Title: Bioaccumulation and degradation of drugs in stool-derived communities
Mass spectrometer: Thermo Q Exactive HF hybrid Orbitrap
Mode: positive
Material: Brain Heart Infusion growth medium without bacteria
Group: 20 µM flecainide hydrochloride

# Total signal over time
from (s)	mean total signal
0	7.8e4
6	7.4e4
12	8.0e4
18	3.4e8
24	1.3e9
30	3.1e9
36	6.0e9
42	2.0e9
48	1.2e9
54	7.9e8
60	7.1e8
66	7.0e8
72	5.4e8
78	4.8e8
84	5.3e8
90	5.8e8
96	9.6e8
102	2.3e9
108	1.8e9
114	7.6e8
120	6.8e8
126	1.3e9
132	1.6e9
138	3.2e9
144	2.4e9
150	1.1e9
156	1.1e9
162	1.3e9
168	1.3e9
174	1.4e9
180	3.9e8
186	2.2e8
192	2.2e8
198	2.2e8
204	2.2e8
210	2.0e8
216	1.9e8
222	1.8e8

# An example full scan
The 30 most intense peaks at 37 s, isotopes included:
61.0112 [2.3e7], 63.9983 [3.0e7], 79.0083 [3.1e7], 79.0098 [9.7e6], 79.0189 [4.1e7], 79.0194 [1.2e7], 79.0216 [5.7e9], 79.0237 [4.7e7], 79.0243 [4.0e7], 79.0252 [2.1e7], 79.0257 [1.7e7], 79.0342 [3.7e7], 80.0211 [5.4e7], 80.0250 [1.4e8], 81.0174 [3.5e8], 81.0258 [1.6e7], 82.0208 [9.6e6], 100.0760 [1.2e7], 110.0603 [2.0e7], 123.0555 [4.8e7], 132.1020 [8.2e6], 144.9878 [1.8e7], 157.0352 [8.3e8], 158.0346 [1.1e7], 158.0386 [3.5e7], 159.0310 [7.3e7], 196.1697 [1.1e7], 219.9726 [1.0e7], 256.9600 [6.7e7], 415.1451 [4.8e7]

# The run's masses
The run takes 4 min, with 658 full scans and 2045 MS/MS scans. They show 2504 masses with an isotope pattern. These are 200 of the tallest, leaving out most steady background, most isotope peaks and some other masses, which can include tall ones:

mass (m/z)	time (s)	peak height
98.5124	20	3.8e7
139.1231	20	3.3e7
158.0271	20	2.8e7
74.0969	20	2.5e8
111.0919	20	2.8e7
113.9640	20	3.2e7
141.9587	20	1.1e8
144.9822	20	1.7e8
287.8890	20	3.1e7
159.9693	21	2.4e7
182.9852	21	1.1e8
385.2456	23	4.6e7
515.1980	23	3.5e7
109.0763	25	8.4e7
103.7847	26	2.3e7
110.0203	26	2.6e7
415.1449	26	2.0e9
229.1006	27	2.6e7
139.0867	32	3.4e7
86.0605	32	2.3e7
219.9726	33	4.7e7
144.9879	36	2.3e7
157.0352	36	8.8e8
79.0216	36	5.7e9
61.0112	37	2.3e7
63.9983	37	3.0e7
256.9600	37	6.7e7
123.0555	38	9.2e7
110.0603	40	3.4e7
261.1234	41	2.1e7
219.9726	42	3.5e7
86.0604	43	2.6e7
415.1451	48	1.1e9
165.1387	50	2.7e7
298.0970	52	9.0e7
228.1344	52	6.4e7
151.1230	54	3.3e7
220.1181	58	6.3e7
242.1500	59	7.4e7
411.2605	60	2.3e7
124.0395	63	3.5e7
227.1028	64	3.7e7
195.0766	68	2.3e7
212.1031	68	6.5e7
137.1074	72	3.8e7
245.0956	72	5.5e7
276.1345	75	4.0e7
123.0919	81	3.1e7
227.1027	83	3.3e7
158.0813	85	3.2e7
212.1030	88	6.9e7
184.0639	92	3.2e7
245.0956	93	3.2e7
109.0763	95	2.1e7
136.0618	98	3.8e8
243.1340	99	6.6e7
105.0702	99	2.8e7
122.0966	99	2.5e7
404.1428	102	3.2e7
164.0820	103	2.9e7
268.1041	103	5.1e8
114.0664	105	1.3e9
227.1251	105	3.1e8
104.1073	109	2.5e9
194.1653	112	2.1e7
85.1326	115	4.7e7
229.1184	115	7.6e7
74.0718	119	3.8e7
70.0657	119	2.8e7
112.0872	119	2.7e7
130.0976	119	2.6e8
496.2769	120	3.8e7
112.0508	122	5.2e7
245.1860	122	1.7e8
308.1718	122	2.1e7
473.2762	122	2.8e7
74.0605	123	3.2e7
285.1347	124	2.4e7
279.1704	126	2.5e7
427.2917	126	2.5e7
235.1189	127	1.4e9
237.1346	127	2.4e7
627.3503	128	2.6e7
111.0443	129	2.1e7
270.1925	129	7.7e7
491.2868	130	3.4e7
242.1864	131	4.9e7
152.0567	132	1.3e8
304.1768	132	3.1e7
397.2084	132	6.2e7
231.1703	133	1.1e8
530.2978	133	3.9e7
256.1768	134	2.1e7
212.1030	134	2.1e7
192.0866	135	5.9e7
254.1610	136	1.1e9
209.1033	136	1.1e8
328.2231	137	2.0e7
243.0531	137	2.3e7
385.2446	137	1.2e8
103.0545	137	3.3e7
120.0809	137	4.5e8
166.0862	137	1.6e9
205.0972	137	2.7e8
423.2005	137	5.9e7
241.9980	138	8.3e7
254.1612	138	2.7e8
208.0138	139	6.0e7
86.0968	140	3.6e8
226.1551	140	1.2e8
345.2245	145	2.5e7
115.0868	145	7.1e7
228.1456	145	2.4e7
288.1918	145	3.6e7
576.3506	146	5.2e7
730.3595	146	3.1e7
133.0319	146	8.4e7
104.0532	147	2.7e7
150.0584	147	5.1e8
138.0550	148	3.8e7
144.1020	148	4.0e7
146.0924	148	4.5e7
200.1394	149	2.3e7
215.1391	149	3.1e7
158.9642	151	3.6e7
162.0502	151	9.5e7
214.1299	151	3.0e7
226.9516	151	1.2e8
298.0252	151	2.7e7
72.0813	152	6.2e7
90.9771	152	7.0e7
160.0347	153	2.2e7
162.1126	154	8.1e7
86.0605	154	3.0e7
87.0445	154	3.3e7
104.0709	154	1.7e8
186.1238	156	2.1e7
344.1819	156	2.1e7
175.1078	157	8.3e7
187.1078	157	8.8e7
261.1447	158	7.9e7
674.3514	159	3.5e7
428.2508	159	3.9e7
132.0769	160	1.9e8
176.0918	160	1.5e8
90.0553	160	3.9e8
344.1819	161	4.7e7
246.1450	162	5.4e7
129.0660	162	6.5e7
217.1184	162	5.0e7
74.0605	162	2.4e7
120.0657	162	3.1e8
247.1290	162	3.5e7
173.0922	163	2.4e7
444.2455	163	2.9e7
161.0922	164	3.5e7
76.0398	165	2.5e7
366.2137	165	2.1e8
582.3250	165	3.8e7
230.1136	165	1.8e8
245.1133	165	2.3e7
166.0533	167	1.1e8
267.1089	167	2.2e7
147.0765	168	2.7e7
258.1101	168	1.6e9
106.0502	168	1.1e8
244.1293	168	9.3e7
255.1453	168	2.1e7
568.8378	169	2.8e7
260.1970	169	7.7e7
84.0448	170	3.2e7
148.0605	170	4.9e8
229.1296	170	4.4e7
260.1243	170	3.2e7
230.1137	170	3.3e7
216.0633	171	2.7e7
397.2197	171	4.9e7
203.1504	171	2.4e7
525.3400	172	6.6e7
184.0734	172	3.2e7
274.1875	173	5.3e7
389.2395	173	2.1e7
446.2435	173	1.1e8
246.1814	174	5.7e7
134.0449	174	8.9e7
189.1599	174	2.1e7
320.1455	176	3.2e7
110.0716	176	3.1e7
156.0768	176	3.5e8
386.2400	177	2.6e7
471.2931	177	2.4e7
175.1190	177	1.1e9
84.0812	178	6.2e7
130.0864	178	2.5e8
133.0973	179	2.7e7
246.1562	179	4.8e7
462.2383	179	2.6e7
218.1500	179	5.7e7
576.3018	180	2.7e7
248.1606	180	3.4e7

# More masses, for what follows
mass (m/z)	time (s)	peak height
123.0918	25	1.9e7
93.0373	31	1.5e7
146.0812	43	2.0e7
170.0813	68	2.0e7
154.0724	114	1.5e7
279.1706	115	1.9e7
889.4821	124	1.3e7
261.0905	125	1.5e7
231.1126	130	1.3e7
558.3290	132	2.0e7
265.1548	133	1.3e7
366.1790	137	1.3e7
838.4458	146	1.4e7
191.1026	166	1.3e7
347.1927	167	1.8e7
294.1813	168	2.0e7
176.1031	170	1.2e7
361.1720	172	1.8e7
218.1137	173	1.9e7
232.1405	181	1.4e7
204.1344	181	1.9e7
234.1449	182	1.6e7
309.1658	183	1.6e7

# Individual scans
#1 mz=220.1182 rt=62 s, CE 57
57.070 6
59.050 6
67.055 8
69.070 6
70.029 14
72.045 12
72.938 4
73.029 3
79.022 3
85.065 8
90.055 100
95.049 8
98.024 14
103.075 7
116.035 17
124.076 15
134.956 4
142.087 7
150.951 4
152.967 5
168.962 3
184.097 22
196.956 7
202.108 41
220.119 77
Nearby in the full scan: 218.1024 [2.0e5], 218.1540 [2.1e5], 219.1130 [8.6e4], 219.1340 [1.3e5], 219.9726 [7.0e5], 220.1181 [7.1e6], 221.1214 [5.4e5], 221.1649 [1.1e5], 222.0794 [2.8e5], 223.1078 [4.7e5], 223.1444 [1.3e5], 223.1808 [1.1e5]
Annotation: C9H17NO5, seen as [M+H]+. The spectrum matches pantothenic acid, CC(C)(CO)C(O)C(=O)NCCC(=O)O (MSI level 2).
Assigned peaks: 57.070 C4H9+ (C5H9NO5 lost); 59.050 C3H7O+ (C6H11NO4 lost); 67.055 C5H7+ (C4H11NO5 lost); 69.070 C5H9+ (C4H9NO5 lost); 70.029 C3H4NO+ (C6H14O4 lost); 72.045 C3H6NO+ (C6H12O4 lost); 73.029 C3H5O2+ (C6H13NO3 lost); 85.065 C5H9O+ (C4H9NO4 lost); 90.055 C3H8NO2+ (C6H10O3 lost); 95.049 C6H7O+; 98.024 C4H4NO2+; 103.075 C5H11O2+ (C4H7NO3 lost); 116.035 C4H6NO3+ (C5H12O2 lost); 124.076 C7H10NO+; 142.087 C7H12NO2+ (C2H6O3 lost); 184.097 C9H14NO3+ (2 H2O lost); 202.108 C9H16NO4+ (H2O lost); 220.119 precursor

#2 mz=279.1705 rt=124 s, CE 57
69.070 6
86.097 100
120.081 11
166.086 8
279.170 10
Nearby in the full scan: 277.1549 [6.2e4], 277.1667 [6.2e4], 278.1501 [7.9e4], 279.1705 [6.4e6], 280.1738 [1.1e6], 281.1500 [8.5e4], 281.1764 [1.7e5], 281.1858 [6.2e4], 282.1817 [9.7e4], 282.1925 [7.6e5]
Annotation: Tentatively H-Leu-Phe-OH, CC(C)CC(N)C(=O)NC(Cc1ccccc1)C(=O)O or a related isomer (C15H22N2O3, [M+H]+). (p = 0.52).
Assigned peaks: 69.070 C5H9+; 86.097 C5H12N+ (C10H11NO3 lost); 120.081 C8H10N+ (C7H13NO3 lost); 166.086 C9H12NO2+ (C6H11NO lost); 279.170 precursor

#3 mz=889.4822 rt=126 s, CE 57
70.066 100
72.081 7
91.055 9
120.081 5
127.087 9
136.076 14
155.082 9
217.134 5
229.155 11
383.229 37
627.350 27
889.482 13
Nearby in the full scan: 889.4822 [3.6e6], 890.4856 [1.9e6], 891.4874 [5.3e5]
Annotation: Tentatively CCC(C)C(NC(=O)C1CCCN1C(=O)CNC(=O)C1CCCN1C(=O)C(Cc1ccccc1)NC(=O)C1CCCN1C(=O)C(Cc1ccc(O)cc1)NC(=O)C(N)C(C)C)C(=O)O or a related isomer (C46H64N8O10, [M+H]+). (p = 0.52).
Assigned peaks: 70.066 C4H8N+; 72.081 C4H10N+; 91.055 C7H7+; 120.081 C8H10N+; 127.087 C6H11N2O+; 136.076 C8H10NO+; 155.082 C7H11N2O2+; 217.134 C13H17N2O+; 229.155 C11H21N2O3+; 889.482 precursor
Ranked candidates for C46H64N8O10 [M+H]+: CCC(C)C(NC(=O)C1CCCN1C(=O)CNC(=O)C1CCCN1C(=O)C(Cc1ccccc1)NC(=O)C1CCCN1C(=O)C(Cc1ccc(O)cc1)NC(=O)C(N)C(C)C)C(=O)O, p=0.23; CCC(C)C(NC(=O)C1CCCN1C(=O)CNC(=O)C1CCCN1C(=O)C(Cc1ccccc1)NC(=O)C1CCCN1C(=O)C(NC(=O)C(N)Cc1ccc(O)cc1)C(C)C)C(=O)O (in silico), p=0.03; none of these, p=0.74

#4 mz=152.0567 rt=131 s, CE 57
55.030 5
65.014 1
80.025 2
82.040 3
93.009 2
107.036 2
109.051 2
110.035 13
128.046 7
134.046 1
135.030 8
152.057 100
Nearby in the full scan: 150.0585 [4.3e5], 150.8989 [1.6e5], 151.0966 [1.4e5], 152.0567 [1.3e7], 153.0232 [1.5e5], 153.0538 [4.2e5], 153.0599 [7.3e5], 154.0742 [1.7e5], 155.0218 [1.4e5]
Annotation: guanine, C5H5N5O, [M+H]+, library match (level 2). SMILES Nc1nc2nc[nH]c2c(=O)[nH]1.
Assigned peaks: 55.030 C2H3N2+ (C3H3N3O lost); 65.014 C3HN2+ (C2H5N3O lost); 80.025 C3H2N3+ (C2H4N2O lost); 82.040 C3H4N3+ (C2H2N2O lost); 93.009 C4HN2O+ (CH5N3 lost); 107.036 C4H3N4+ (CH3NO lost); 110.035 C4H4N3O+ (CH2N2 lost); 135.030 C5H3N4O+ (NH3 lost); 152.057 precursor

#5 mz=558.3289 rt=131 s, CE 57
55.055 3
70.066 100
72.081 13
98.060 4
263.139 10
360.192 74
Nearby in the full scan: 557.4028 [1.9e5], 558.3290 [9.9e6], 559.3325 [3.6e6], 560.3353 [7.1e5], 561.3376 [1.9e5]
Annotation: Likely CC(C)C(N)C(=O)NC(C(=O)N1CCCC1C(=O)N1CCCC1C(=O)NC(Cc1ccccc1)C(=O)O)C(C)C or a close isomer (C29H43N5O6, [M+H]+). (p = 0.77).
Assigned peaks: 70.066 C4H8N+; 72.081 C4H10N+; 98.060 C5H8NO+; 263.139 C14H19N2O3+; 360.192 C19H26N3O4+ (C10H18N2O2 lost)

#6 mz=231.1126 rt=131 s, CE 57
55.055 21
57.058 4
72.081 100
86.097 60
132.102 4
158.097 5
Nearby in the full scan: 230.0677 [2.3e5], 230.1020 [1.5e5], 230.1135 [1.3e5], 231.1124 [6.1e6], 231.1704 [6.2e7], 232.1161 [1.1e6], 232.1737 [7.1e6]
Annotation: Likely Tetrahydroharman-3-carboxylic acid, CC1NC(C(=O)O)Cc2c1[nH]c1ccccc21 (C13H14N2O2, [M+H]+). (p = 0.81) The spectrum may be mixed.
Assigned peaks: 55.055 C4H7+ (C9H8N2O2 lost); 72.081 C4H10N+ (C9H5NO2 lost); 158.097 C11H12N+ (C2H3NO2 lost)
Ranked candidates for C13H14N2O2 [M+H]+: Tetrahydroharman-3-carboxylic acid, CC1NC(C(=O)O)Cc2c1[nH]c1ccccc21, p=0.81; none of these, p=0.19

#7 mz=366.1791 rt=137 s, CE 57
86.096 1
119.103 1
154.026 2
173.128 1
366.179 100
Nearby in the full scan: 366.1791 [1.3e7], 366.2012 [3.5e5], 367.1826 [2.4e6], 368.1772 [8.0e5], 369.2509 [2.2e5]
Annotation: Tentatively Leu-Val-Pro, CC(C)CC(N)C(=O)NC(C(=O)N1CCCC1C(=O)O)C(C)C or a related isomer (C16H29N3O4, [M+K]+). This ion alone may not settle the call. (p = 0.51).
Assigned peaks: 86.096 C5H12N+; 154.026 C5H4N3O3+; 173.128 C8H17N2O2+ (C8H12KNO2 lost); 366.179 precursor

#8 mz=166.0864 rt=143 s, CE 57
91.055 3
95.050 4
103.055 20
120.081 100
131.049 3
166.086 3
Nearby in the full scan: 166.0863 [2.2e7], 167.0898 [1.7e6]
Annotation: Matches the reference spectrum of Phenylalanine. Formula C9H11NO2, ion [M+H]+, structure NC(Cc1ccccc1)C(=O)O.
Assigned peaks: 91.055 C7H7+ (C2H5NO2 lost); 103.055 C8H7+ (CH5NO2 lost); 120.081 C8H10N+ (CH2O2 lost); 131.049 C9H7O+ (H2O + NH3 lost); 166.086 precursor

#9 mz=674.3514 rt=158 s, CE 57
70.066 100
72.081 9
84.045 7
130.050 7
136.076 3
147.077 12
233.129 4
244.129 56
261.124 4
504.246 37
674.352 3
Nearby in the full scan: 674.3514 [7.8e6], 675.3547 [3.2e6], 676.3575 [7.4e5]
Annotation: Tentatively CC(N)C(=O)NC(C(=O)N1CCCC1C(=O)NC(Cc1ccc(O)cc1)C(=O)N1CCCC1C(=O)NC(CCC(N)=O)C(=O)O)C(C)C or a related isomer (C32H47N7O9, [M+H]+). (p = 0.55). Likely class: Carboxylic acids and derivatives.
Assigned peaks: 70.066 C4H8N+; 72.081 C4H10N+; 84.045 C4H6NO+; 130.050 C5H8NO3+; 147.077 C5H11N2O3+; 233.129 C13H17N2O2+; 244.129 C10H18N3O4+; 261.124 C14H17N2O3+; 504.246 C24H34N5O7+ (C8H14N2O2 lost); 674.352 precursor

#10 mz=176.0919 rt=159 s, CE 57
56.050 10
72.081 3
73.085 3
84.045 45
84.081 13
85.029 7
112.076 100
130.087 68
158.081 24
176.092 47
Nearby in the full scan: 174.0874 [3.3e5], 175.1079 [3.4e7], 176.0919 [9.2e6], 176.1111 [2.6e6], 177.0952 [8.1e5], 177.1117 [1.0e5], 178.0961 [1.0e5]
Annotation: Level 2: C7H13NO4 | [M+H]+ | CCNC(CCC(=O)O)C(=O)O.
Assigned peaks: 84.045 C4H6NO+ (C3H8O3 lost); 84.081 C5H10N+ (C2H4O4 lost); 85.029 C4H5O2+ (C3H9NO2 lost); 112.076 C6H10NO+ (CH2O2 + H2O lost); 130.087 C6H12NO2+ (CH2O2 lost); 158.081 C7H12NO3+ (H2O lost); 176.092 precursor

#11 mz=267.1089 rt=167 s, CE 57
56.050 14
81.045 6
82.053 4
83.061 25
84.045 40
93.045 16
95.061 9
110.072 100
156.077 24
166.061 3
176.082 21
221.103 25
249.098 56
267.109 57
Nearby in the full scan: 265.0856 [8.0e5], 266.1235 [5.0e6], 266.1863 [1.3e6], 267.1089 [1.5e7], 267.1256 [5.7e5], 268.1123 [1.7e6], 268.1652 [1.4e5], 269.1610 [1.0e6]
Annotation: Tentatively O=C1CCC(C(=O)NC(Cc2cnc[nH]2)C(=O)O)N1 or a related isomer (C11H14N4O4, [M+H]+). (p = 0.62). Likely class: Carboxylic acids and derivatives.
Assigned peaks: 56.050 C3H6N+; 81.045 C4H5N2+ (C7H10N2O4 lost); 83.061 C4H7N2+ (C7H8N2O4 lost); 84.045 C4H6NO+ (C7H9N3O3 lost); 93.045 C5H5N2+ (C6H10N2O4 lost); 95.061 C5H7N2+ (C6H8N2O4 lost); 110.072 C5H8N3+ (C6H7NO4 lost); 156.077 C6H10N3O2+ (C5H5NO2 lost); 176.082 C9H10N3O+ (C2H5NO3 lost); 221.103 C10H13N4O2+ (CH2O2 lost); 249.098 C11H13N4O3+ (H2O lost); 267.109 precursor

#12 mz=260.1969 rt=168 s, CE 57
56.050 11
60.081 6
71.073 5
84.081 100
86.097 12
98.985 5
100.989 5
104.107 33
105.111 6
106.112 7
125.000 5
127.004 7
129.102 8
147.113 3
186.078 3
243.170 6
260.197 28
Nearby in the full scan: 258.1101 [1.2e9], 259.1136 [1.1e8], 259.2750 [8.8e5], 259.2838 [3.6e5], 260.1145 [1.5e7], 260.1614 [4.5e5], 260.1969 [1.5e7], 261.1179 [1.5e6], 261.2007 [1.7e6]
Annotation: Formula C12H25N3O3, ion [M+H]+. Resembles H-Lys-Leu-OH (CC(C)CC(NC(=O)C(N)CCCCN)C(=O)O) but not peak for peak; possibly an isomer. The spectrum does not separate it from Lysyl-Isoleucine (CCC(C)C(NC(=O)C(N)CCCCN)C(=O)O).
Assigned peaks: 56.050 C3H6N+; 84.081 C5H10N+ (C7H16N2O3 lost); 86.097 C5H12N+ (C7H14N2O3 lost); 129.102 C6H13N2O+ (C6H13NO2 lost); 147.113 C6H15N2O2+ (C6H11NO lost); 243.170 C12H23N2O3+ (NH3 lost); 260.197 precursor

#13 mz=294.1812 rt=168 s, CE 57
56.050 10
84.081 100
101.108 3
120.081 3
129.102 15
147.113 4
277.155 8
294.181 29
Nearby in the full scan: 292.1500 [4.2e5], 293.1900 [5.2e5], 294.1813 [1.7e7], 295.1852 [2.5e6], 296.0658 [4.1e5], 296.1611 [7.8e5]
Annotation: Tentatively Lysylphenylalanine, NCCCCC(N)C(=O)NC(Cc1ccccc1)C(=O)O or a related isomer (C15H23N3O3, [M+H]+). (p = 0.59). Likely class: Carboxylic acids and derivatives.
Assigned peaks: 56.050 C3H6N+; 84.081 C5H10N+; 129.102 C6H13N2O+ (C9H11NO2 lost); 147.113 C6H15N2O2+ (C9H9NO lost); 277.155 C15H21N2O3+ (NH3 lost); 294.181 precursor

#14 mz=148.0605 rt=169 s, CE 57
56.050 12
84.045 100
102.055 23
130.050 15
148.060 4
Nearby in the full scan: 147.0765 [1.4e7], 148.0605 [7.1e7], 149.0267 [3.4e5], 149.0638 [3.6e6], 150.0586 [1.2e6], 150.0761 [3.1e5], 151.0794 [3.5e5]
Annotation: C5H9NO4, seen as [M+H]+. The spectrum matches glutamic acid, NC(CCC(=O)O)C(=O)O (MSI level 2).
Assigned peaks: 56.050 C3H6N+ (C2H4O4 lost); 84.045 C4H6NO+ (CH2O2 + H2O lost); 102.055 C4H8NO2+ (CH2O2 lost); 130.050 C5H8NO3+ (H2O lost); 148.060 precursor

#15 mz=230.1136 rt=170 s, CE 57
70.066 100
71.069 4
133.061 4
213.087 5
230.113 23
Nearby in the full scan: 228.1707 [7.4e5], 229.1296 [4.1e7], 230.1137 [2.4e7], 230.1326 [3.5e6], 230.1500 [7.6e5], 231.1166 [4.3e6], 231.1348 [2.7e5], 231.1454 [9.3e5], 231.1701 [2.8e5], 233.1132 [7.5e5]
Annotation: Tentatively prolylasparagine, NC(=O)CC(NC(=O)C1CCCN1)C(=O)O or a related isomer (C9H15N3O4, [M+H]+). (p = 0.69). Likely class: Peptidomimetics.
Assigned peaks: 70.066 C4H8N+ (C5H8N2O4 lost); 133.061 C4H9N2O3+ (C5H7NO lost); 213.087 C9H13N2O4+ (NH3 lost); 230.113 precursor

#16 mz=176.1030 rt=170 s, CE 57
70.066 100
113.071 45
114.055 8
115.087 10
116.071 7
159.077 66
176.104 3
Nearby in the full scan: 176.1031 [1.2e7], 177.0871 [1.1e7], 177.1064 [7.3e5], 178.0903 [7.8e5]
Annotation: Citrulline, C6H13N3O3, [M+H]+, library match (level 2). SMILES NC(=O)NCCCC(N)C(=O)O.
Assigned peaks: 70.066 C4H8N+ (C2H6N2O3 lost); 113.071 C5H9N2O+ (CH5NO2 lost); 114.055 C5H8NO2+ (CH6N2O lost); 115.087 C5H11N2O+ (CH3NO2 lost); 116.071 C5H10NO2+ (CH4N2O lost); 159.077 C6H11N2O3+ (NH3 lost); 176.104 precursor

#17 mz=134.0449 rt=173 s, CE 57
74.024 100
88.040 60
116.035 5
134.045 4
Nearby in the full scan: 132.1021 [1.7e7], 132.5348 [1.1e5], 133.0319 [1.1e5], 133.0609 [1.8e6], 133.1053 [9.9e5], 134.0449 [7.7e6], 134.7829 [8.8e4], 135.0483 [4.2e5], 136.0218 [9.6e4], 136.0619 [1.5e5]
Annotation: Best structure, with high confidence: Aspartic acid, NC(CC(=O)O)C(=O)O (C4H7NO4, [M+H]+). (p = 0.97). Likely class: Carboxylic acids and derivatives.
Assigned peaks: 74.024 C2H4NO2+ (C2H4O2 lost); 88.040 C3H6NO2+ (CH2O2 lost); 116.035 C4H6NO3+ (H2O lost); 134.045 precursor
Ranked candidates for C4H7NO4 [M+H]+: Aspartic acid, NC(CC(=O)O)C(=O)O, p=0.97; none of these, p=0.03

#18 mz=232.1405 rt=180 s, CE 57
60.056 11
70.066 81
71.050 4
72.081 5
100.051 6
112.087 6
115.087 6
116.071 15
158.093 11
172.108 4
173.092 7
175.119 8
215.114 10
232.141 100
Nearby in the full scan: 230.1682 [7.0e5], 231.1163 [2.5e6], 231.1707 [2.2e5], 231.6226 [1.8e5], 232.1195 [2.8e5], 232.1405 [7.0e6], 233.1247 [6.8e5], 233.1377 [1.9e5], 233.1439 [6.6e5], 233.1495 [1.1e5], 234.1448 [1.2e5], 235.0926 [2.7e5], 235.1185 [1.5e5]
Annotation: Tentatively Gly-Arg, N=C(N)NCCCC(NC(=O)CN)C(=O)O or a related isomer (C8H17N5O3, [M+H]+). (p = 0.66).
Assigned peaks: 70.066 C4H8N+ (C4H10N4O3 lost); 71.050 C4H7O+ (C4H11N5O2 lost); 72.081 C4H10N+ (C4H8N4O3 lost); 100.051 C3H6N3O+ (C5H12N2O2 lost); 112.087 C5H10N3+ (C3H8N2O3 lost); 115.087 C5H11N2O+ (C3H7N3O2 lost); 116.071 C5H10NO2+ (C3H8N4O lost); 158.093 C6H12N3O2+ (C2H6N2O lost); 172.108 C7H14N3O2+ (CH4N2O lost); 173.092 C7H13N2O3+ (CH5N3 lost); 175.119 C6H15N4O2+ (C2H3NO lost); 215.114 C8H15N4O3+ (NH3 lost); 232.141 precursor

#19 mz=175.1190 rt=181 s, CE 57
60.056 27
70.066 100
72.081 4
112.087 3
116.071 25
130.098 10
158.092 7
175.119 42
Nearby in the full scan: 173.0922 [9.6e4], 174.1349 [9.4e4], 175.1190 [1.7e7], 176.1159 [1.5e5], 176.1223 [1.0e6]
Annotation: Neutral formula C6H14N4O2 ([M+H]+); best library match Arginine, SMILES N=C(N)NCCCC(N)C(=O)O.
Assigned peaks: 70.066 C4H8N+ (C2H7N3O2 lost); 72.081 C4H10N+ (C2H5N3O2 lost); 112.087 C5H10N3+ (CH5NO2 lost); 116.071 C5H10NO2+ (CH5N3 lost); 130.098 C5H12N3O+ (CH3NO lost); 158.092 C6H12N3O2+ (NH3 lost); 175.119 precursor

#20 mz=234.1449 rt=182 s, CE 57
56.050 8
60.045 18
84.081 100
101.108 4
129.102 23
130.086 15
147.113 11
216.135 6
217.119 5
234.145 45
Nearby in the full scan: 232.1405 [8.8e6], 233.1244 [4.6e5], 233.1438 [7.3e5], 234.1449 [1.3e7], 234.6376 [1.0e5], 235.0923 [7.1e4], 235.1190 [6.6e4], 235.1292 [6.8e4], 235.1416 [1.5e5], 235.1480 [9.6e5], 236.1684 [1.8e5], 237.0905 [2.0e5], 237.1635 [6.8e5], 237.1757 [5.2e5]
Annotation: Likely Seryl-lysine, NCCCCC(NC(=O)C(N)CO)C(=O)O or a close isomer (C9H19N3O4, [M+H]+). (p = 0.78). Likely class: Carboxylic acids and derivatives.
Assigned peaks: 56.050 C3H6N+ (C6H14N2O4 lost); 60.045 C2H6NO+ (C7H14N2O3 lost); 84.081 C5H10N+ (C4H10N2O4 lost); 101.108 C5H13N2+ (C4H7NO4 lost); 129.102 C6H13N2O+ (C3H7NO3 lost); 130.086 C6H12NO2+ (C3H8N2O2 lost); 147.113 C6H15N2O2+ (C3H5NO2 lost); 216.135 C9H18N3O3+ (H2O lost); 217.119 C9H17N2O4+ (NH3 lost); 234.145 precursor

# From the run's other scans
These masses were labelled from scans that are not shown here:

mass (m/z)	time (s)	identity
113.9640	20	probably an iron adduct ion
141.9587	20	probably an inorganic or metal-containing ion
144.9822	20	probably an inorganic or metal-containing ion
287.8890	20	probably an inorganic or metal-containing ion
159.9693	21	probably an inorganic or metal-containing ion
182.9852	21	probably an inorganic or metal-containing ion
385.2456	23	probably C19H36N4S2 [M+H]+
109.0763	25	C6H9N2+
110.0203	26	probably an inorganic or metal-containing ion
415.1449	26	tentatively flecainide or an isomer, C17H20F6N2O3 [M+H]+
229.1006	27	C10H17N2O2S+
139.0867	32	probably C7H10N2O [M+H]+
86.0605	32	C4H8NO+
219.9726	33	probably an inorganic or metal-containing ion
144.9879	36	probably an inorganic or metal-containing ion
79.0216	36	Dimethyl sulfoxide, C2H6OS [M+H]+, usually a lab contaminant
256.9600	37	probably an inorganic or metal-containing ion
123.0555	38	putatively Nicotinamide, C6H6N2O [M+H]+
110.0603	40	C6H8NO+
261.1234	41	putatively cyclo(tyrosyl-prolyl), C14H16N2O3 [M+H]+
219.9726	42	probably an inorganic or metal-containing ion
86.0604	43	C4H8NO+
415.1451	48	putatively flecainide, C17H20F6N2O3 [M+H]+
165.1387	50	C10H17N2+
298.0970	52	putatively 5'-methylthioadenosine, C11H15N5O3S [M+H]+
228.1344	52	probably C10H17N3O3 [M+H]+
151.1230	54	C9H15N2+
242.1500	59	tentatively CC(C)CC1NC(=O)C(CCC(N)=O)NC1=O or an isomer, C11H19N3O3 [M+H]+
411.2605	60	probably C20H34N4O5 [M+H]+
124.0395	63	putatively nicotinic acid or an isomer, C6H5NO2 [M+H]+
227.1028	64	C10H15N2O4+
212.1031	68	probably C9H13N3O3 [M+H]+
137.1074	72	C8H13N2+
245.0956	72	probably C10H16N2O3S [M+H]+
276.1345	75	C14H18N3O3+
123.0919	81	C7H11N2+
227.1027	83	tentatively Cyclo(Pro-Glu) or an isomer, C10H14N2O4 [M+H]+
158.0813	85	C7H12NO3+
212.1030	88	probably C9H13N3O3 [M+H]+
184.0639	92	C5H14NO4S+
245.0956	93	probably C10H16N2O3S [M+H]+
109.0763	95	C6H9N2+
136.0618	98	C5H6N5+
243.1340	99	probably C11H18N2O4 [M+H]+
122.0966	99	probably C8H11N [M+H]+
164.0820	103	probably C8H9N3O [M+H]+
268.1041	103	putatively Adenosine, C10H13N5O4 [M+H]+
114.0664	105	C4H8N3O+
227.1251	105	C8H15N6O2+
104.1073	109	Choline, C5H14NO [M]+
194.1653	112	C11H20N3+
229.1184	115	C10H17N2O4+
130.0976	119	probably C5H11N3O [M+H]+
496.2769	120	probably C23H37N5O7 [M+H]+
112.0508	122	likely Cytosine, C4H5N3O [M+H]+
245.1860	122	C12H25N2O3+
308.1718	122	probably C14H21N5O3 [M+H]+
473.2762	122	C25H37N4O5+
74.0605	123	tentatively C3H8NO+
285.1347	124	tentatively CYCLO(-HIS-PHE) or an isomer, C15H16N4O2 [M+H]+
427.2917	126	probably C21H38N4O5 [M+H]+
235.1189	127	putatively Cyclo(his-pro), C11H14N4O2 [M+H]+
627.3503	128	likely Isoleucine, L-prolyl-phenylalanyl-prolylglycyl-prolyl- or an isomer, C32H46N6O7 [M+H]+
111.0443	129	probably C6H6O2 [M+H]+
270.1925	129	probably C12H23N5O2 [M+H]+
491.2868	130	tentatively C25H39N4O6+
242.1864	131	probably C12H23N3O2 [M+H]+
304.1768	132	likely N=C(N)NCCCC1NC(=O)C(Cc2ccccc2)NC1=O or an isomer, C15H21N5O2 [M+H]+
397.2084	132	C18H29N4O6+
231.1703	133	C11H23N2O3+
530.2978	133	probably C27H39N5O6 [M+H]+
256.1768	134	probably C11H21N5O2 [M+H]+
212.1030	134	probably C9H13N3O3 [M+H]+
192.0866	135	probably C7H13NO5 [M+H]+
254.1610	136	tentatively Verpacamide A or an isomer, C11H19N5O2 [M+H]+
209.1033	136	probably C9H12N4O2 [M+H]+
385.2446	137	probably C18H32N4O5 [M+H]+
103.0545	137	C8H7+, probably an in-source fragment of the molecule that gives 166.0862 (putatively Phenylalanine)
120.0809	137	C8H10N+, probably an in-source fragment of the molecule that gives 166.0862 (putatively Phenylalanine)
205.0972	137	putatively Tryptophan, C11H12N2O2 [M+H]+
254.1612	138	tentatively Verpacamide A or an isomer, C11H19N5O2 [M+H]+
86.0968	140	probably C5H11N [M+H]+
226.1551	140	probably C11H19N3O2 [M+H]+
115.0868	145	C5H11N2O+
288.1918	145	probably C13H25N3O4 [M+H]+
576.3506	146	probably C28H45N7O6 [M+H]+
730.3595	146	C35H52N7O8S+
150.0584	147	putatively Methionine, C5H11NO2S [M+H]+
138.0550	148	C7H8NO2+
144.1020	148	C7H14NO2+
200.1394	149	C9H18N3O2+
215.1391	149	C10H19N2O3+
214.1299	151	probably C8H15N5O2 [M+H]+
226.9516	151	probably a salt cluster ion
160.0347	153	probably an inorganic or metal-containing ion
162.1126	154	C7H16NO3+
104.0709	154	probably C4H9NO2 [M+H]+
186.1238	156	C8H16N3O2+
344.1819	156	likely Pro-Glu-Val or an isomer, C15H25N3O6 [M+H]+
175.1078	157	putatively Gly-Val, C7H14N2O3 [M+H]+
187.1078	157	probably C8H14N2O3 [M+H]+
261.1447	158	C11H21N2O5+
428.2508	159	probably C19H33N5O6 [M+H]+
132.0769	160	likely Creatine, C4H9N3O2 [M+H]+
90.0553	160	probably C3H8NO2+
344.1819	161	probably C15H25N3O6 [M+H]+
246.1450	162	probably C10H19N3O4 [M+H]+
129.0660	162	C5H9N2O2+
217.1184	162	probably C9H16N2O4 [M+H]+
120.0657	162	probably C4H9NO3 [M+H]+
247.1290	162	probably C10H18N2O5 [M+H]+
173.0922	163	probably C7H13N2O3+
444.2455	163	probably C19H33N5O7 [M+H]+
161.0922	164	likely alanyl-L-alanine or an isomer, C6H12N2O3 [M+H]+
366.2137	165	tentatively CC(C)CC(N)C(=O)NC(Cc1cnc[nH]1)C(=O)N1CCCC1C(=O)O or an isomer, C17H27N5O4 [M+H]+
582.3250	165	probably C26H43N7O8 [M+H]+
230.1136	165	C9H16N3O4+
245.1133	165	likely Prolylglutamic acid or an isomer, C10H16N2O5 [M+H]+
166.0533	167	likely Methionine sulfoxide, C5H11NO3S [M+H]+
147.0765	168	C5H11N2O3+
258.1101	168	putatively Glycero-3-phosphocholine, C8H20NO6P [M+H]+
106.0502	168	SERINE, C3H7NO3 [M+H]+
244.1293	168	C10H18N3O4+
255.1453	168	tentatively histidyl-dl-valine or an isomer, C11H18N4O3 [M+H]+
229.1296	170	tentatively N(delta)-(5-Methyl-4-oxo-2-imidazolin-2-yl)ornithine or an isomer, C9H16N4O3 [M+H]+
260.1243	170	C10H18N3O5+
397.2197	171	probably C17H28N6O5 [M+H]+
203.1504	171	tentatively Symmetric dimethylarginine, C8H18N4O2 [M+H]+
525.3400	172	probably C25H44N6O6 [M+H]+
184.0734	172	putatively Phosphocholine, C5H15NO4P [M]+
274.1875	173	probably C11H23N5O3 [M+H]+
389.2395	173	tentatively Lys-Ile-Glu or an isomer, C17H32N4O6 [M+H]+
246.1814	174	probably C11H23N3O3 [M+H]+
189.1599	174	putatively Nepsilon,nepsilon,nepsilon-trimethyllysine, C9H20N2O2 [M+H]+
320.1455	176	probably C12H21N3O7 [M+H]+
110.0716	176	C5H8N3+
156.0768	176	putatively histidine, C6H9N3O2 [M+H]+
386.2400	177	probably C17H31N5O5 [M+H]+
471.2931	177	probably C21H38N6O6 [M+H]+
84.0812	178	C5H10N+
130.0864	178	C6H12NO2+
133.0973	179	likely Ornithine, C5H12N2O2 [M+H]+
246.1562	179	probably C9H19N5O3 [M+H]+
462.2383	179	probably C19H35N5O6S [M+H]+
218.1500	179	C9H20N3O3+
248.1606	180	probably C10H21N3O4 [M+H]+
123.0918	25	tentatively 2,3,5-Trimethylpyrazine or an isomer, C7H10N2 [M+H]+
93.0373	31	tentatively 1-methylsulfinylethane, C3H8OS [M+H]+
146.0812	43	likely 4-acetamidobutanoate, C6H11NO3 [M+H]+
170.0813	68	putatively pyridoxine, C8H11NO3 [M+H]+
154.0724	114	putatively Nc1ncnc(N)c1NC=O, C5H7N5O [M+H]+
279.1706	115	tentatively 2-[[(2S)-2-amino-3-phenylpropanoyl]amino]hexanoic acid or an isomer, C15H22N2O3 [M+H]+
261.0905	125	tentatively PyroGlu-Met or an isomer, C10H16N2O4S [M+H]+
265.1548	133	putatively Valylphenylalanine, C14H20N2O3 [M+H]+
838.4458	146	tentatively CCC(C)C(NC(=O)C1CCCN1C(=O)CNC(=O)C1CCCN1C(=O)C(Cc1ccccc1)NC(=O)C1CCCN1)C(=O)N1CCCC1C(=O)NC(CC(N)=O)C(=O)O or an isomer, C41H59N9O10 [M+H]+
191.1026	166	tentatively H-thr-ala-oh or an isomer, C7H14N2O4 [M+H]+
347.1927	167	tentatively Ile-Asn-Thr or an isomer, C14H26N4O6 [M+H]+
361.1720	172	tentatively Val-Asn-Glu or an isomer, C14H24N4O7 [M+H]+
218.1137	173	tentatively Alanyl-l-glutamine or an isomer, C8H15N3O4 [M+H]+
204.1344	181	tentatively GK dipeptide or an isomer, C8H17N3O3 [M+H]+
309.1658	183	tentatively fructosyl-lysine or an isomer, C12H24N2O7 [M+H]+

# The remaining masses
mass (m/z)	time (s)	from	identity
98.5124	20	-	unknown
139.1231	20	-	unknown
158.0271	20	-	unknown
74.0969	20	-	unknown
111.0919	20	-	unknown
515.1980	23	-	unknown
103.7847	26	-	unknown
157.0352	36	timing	probably [2M+H]+ of the molecule that gives 79.0216 (Dimethyl sulfoxide), usually a lab contaminant
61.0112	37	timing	probably [M+H-H2O]+ of the molecule that gives 79.0216 (Dimethyl sulfoxide), usually a lab contaminant
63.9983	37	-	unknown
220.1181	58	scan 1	putatively pantothenic acid, C9H17NO5 [M+H]+
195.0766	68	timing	probably [M+H-NH3]+ of the molecule that gives 212.1031 (C9H13N3O3)
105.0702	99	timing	probably [M+H-NH3]+ of the molecule that gives 122.0966 (C8H11N)
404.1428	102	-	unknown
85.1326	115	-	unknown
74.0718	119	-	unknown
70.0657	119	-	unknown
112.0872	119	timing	probably [M+H-H2O]+ of the molecule that gives 130.0976 (C5H11N3O)
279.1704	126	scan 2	tentatively H-Leu-Phe-OH or an isomer, C15H22N2O3 [M+H]+
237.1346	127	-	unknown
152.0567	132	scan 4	putatively guanine, C5H5N5O [M+H]+
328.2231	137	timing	probably [M+H]+ of the molecule that gives 366.1790 (tentatively Leu-Val-Pro or an isomer)
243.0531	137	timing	probably [M+K]+ of the molecule that gives 205.0972 (putatively Tryptophan)
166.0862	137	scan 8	putatively Phenylalanine, C9H11NO2 [M+H]+
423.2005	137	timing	probably [M+K]+ of the molecule that gives 385.2446 (C18H32N4O5)
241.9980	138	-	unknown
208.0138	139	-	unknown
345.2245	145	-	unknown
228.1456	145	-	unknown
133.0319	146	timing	probably [M+H-NH3]+ of the molecule that gives 150.0584 (putatively Methionine)
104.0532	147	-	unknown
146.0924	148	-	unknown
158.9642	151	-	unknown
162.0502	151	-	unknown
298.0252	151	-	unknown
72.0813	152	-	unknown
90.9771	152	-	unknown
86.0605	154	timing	probably [M+H-H2O]+ of the molecule that gives 104.0709 (C4H9NO2)
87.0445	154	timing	probably [M+H-NH3]+ of the molecule that gives 104.0709 (C4H9NO2)
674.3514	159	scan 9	tentatively CC(N)C(=O)NC(C(=O)N1CCCC1C(=O)NC(Cc1ccc(O)cc1)C(=O)N1CCCC1C(=O)NC(CCC(N)=O)C(=O)O)C(C)C or an isomer, C32H47N7O9 [M+H]+
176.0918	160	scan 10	putatively CCNC(CCC(=O)O)C(=O)O, C7H13NO4 [M+H]+
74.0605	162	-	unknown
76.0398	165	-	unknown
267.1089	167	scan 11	tentatively O=C1CCC(C(=O)NC(Cc2cnc[nH]2)C(=O)O)N1 or an isomer, C11H14N4O4 [M+H]+
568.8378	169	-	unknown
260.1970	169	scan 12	tentatively H-Lys-Leu-OH or an isomer, C12H25N3O3 [M+H]+
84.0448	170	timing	probably an in-source fragment of the molecule that gives 148.0605 (putatively glutamic acid)
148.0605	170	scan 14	putatively glutamic acid, C5H9NO4 [M+H]+
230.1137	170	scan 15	tentatively prolylasparagine or an isomer, C9H15N3O4 [M+H]+
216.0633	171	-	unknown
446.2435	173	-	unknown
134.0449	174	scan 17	Aspartic acid, C4H7NO4 [M+H]+
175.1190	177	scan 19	putatively Arginine, C6H14N4O2 [M+H]+
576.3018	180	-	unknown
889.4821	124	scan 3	tentatively CCC(C)C(NC(=O)C1CCCN1C(=O)CNC(=O)C1CCCN1C(=O)C(Cc1ccccc1)NC(=O)C1CCCN1C(=O)C(Cc1ccc(O)cc1)NC(=O)C(N)C(C)C)C(=O)O or an isomer, C46H64N8O10 [M+H]+
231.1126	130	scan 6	likely Tetrahydroharman-3-carboxylic acid, C13H14N2O2 [M+H]+ (the spectrum may be mixed)
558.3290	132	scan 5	likely CC(C)C(N)C(=O)NC(C(=O)N1CCCC1C(=O)N1CCCC1C(=O)NC(Cc1ccccc1)C(=O)O)C(C)C or an isomer, C29H43N5O6 [M+H]+
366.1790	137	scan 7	tentatively Leu-Val-Pro or an isomer, C16H29N3O4 [M+K]+
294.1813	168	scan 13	tentatively Lysylphenylalanine or an isomer, C15H23N3O3 [M+H]+
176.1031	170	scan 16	putatively Citrulline, C6H13N3O3 [M+H]+
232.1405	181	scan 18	tentatively Gly-Arg or an isomer, C8H17N5O3 [M+H]+
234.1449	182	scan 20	likely Seryl-lysine or an isomer, C9H19N3O4 [M+H]+

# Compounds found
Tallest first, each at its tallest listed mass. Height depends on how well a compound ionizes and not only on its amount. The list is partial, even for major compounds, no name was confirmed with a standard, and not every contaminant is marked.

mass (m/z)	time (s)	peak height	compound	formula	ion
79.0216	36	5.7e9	Dimethyl sulfoxide, usually a lab contaminant	C2H6OS	[M+H]+
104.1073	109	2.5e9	Choline	C5H14NO	[M]+
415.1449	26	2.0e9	tentatively flecainide or an isomer	C17H20F6N2O3	[M+H]+
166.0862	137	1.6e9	putatively Phenylalanine	C9H11NO2	[M+H]+
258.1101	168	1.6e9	putatively Glycero-3-phosphocholine	C8H20NO6P	[M+H]+
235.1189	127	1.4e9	putatively Cyclo(his-pro)	C11H14N4O2	[M+H]+
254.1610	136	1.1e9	tentatively Verpacamide A or an isomer	C11H19N5O2	[M+H]+
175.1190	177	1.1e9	putatively Arginine	C6H14N4O2	[M+H]+
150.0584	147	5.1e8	putatively Methionine	C5H11NO2S	[M+H]+
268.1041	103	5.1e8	putatively Adenosine	C10H13N5O4	[M+H]+
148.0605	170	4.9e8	putatively glutamic acid	C5H9NO4	[M+H]+
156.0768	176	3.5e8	putatively histidine	C6H9N3O2	[M+H]+
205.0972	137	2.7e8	putatively Tryptophan	C11H12N2O2	[M+H]+
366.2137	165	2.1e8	tentatively CC(C)CC(N)C(=O)NC(Cc1cnc[nH]1)C(=O)N1CCCC1C(=O)O or an isomer	C17H27N5O4	[M+H]+
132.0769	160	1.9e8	likely Creatine	C4H9N3O2	[M+H]+
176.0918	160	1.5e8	putatively CCNC(CCC(=O)O)C(=O)O	C7H13NO4	[M+H]+
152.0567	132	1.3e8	putatively guanine	C5H5N5O	[M+H]+
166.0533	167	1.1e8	likely Methionine sulfoxide	C5H11NO3S	[M+H]+
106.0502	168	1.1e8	SERINE	C3H7NO3	[M+H]+
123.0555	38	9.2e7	putatively Nicotinamide	C6H6N2O	[M+H]+
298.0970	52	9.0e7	putatively 5'-methylthioadenosine	C11H15N5O3S	[M+H]+
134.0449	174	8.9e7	Aspartic acid	C4H7NO4	[M+H]+
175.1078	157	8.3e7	putatively Gly-Val	C7H14N2O3	[M+H]+
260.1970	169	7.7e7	tentatively H-Lys-Leu-OH or an isomer	C12H25N3O3	[M+H]+
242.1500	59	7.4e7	tentatively CC(C)CC1NC(=O)C(CCC(N)=O)NC1=O or an isomer	C11H19N3O3	[M+H]+
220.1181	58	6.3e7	putatively pantothenic acid	C9H17NO5	[M+H]+
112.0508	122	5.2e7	likely Cytosine	C4H5N3O	[M+H]+
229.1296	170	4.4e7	tentatively N(delta)-(5-Methyl-4-oxo-2-imidazolin-2-yl)ornithine or an isomer	C9H16N4O3	[M+H]+
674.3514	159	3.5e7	tentatively CC(N)C(=O)NC(C(=O)N1CCCC1C(=O)NC(Cc1ccc(O)cc1)C(=O)N1CCCC1C(=O)NC(CCC(N)=O)C(=O)O)C(C)C or an isomer	C32H47N7O9	[M+H]+
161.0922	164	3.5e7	likely alanyl-L-alanine or an isomer	C6H12N2O3	[M+H]+
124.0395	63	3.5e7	putatively nicotinic acid or an isomer	C6H5NO2	[M+H]+
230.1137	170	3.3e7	tentatively prolylasparagine or an isomer	C9H15N3O4	[M+H]+
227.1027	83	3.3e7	tentatively Cyclo(Pro-Glu) or an isomer	C10H14N2O4	[M+H]+
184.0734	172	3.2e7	putatively Phosphocholine	C5H15NO4P	[M]+
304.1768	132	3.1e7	likely N=C(N)NCCCC1NC(=O)C(Cc2ccccc2)NC1=O or an isomer	C15H21N5O2	[M+H]+
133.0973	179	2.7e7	likely Ornithine	C5H12N2O2	[M+H]+
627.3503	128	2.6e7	likely Isoleucine, L-prolyl-phenylalanyl-prolylglycyl-prolyl- or an isomer	C32H46N6O7	[M+H]+
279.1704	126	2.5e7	tentatively H-Leu-Phe-OH or an isomer	C15H22N2O3	[M+H]+
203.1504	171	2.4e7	tentatively Symmetric dimethylarginine	C8H18N4O2	[M+H]+
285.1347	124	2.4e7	tentatively CYCLO(-HIS-PHE) or an isomer	C15H16N4O2	[M+H]+
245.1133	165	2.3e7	likely Prolylglutamic acid or an isomer	C10H16N2O5	[M+H]+
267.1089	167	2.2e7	tentatively O=C1CCC(C(=O)NC(Cc2cnc[nH]2)C(=O)O)N1 or an isomer	C11H14N4O4	[M+H]+
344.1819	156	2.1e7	likely Pro-Glu-Val or an isomer	C15H25N3O6	[M+H]+
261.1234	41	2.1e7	putatively cyclo(tyrosyl-prolyl)	C14H16N2O3	[M+H]+
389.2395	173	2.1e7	tentatively Lys-Ile-Glu or an isomer	C17H32N4O6	[M+H]+
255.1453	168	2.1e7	tentatively histidyl-dl-valine or an isomer	C11H18N4O3	[M+H]+
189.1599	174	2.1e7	putatively Nepsilon,nepsilon,nepsilon-trimethyllysine	C9H20N2O2	[M+H]+
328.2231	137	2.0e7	tentatively Leu-Val-Pro or an isomer	C16H29N3O4	probably [M+H]+
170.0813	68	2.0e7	putatively pyridoxine	C8H11NO3	[M+H]+
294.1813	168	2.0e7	tentatively Lysylphenylalanine or an isomer	C15H23N3O3	[M+H]+
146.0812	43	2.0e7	likely 4-acetamidobutanoate	C6H11NO3	[M+H]+
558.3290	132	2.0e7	likely CC(C)C(N)C(=O)NC(C(=O)N1CCCC1C(=O)N1CCCC1C(=O)NC(Cc1ccccc1)C(=O)O)C(C)C or an isomer	C29H43N5O6	[M+H]+
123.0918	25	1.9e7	tentatively 2,3,5-Trimethylpyrazine or an isomer	C7H10N2	[M+H]+
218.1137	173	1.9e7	tentatively Alanyl-l-glutamine or an isomer	C8H15N3O4	[M+H]+
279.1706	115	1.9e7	tentatively 2-[[(2S)-2-amino-3-phenylpropanoyl]amino]hexanoic acid or an isomer	C15H22N2O3	[M+H]+
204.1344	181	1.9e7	tentatively GK dipeptide or an isomer	C8H17N3O3	[M+H]+
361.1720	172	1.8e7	tentatively Val-Asn-Glu or an isomer	C14H24N4O7	[M+H]+
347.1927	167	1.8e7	tentatively Ile-Asn-Thr or an isomer	C14H26N4O6	[M+H]+
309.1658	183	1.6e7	tentatively fructosyl-lysine or an isomer	C12H24N2O7	[M+H]+
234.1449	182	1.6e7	likely Seryl-lysine or an isomer	C9H19N3O4	[M+H]+
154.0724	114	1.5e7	putatively Nc1ncnc(N)c1NC=O	C5H7N5O	[M+H]+
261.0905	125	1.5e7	tentatively PyroGlu-Met or an isomer	C10H16N2O4S	[M+H]+
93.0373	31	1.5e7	tentatively 1-methylsulfinylethane	C3H8OS	[M+H]+
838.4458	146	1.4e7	tentatively CCC(C)C(NC(=O)C1CCCN1C(=O)CNC(=O)C1CCCN1C(=O)C(Cc1ccccc1)NC(=O)C1CCCN1)C(=O)N1CCCC1C(=O)NC(CC(N)=O)C(=O)O or an isomer	C41H59N9O10	[M+H]+
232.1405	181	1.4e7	tentatively Gly-Arg or an isomer	C8H17N5O3	[M+H]+
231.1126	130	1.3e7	likely Tetrahydroharman-3-carboxylic acid (the spectrum may be mixed)	C13H14N2O2	[M+H]+
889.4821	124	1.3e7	tentatively CCC(C)C(NC(=O)C1CCCN1C(=O)CNC(=O)C1CCCN1C(=O)C(Cc1ccccc1)NC(=O)C1CCCN1C(=O)C(Cc1ccc(O)cc1)NC(=O)C(N)C(C)C)C(=O)O or an isomer	C46H64N8O10	[M+H]+
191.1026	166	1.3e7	tentatively H-thr-ala-oh or an isomer	C7H14N2O4	[M+H]+
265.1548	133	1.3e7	putatively Valylphenylalanine	C14H20N2O3	[M+H]+
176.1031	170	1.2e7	putatively Citrulline	C6H13N3O3	[M+H]+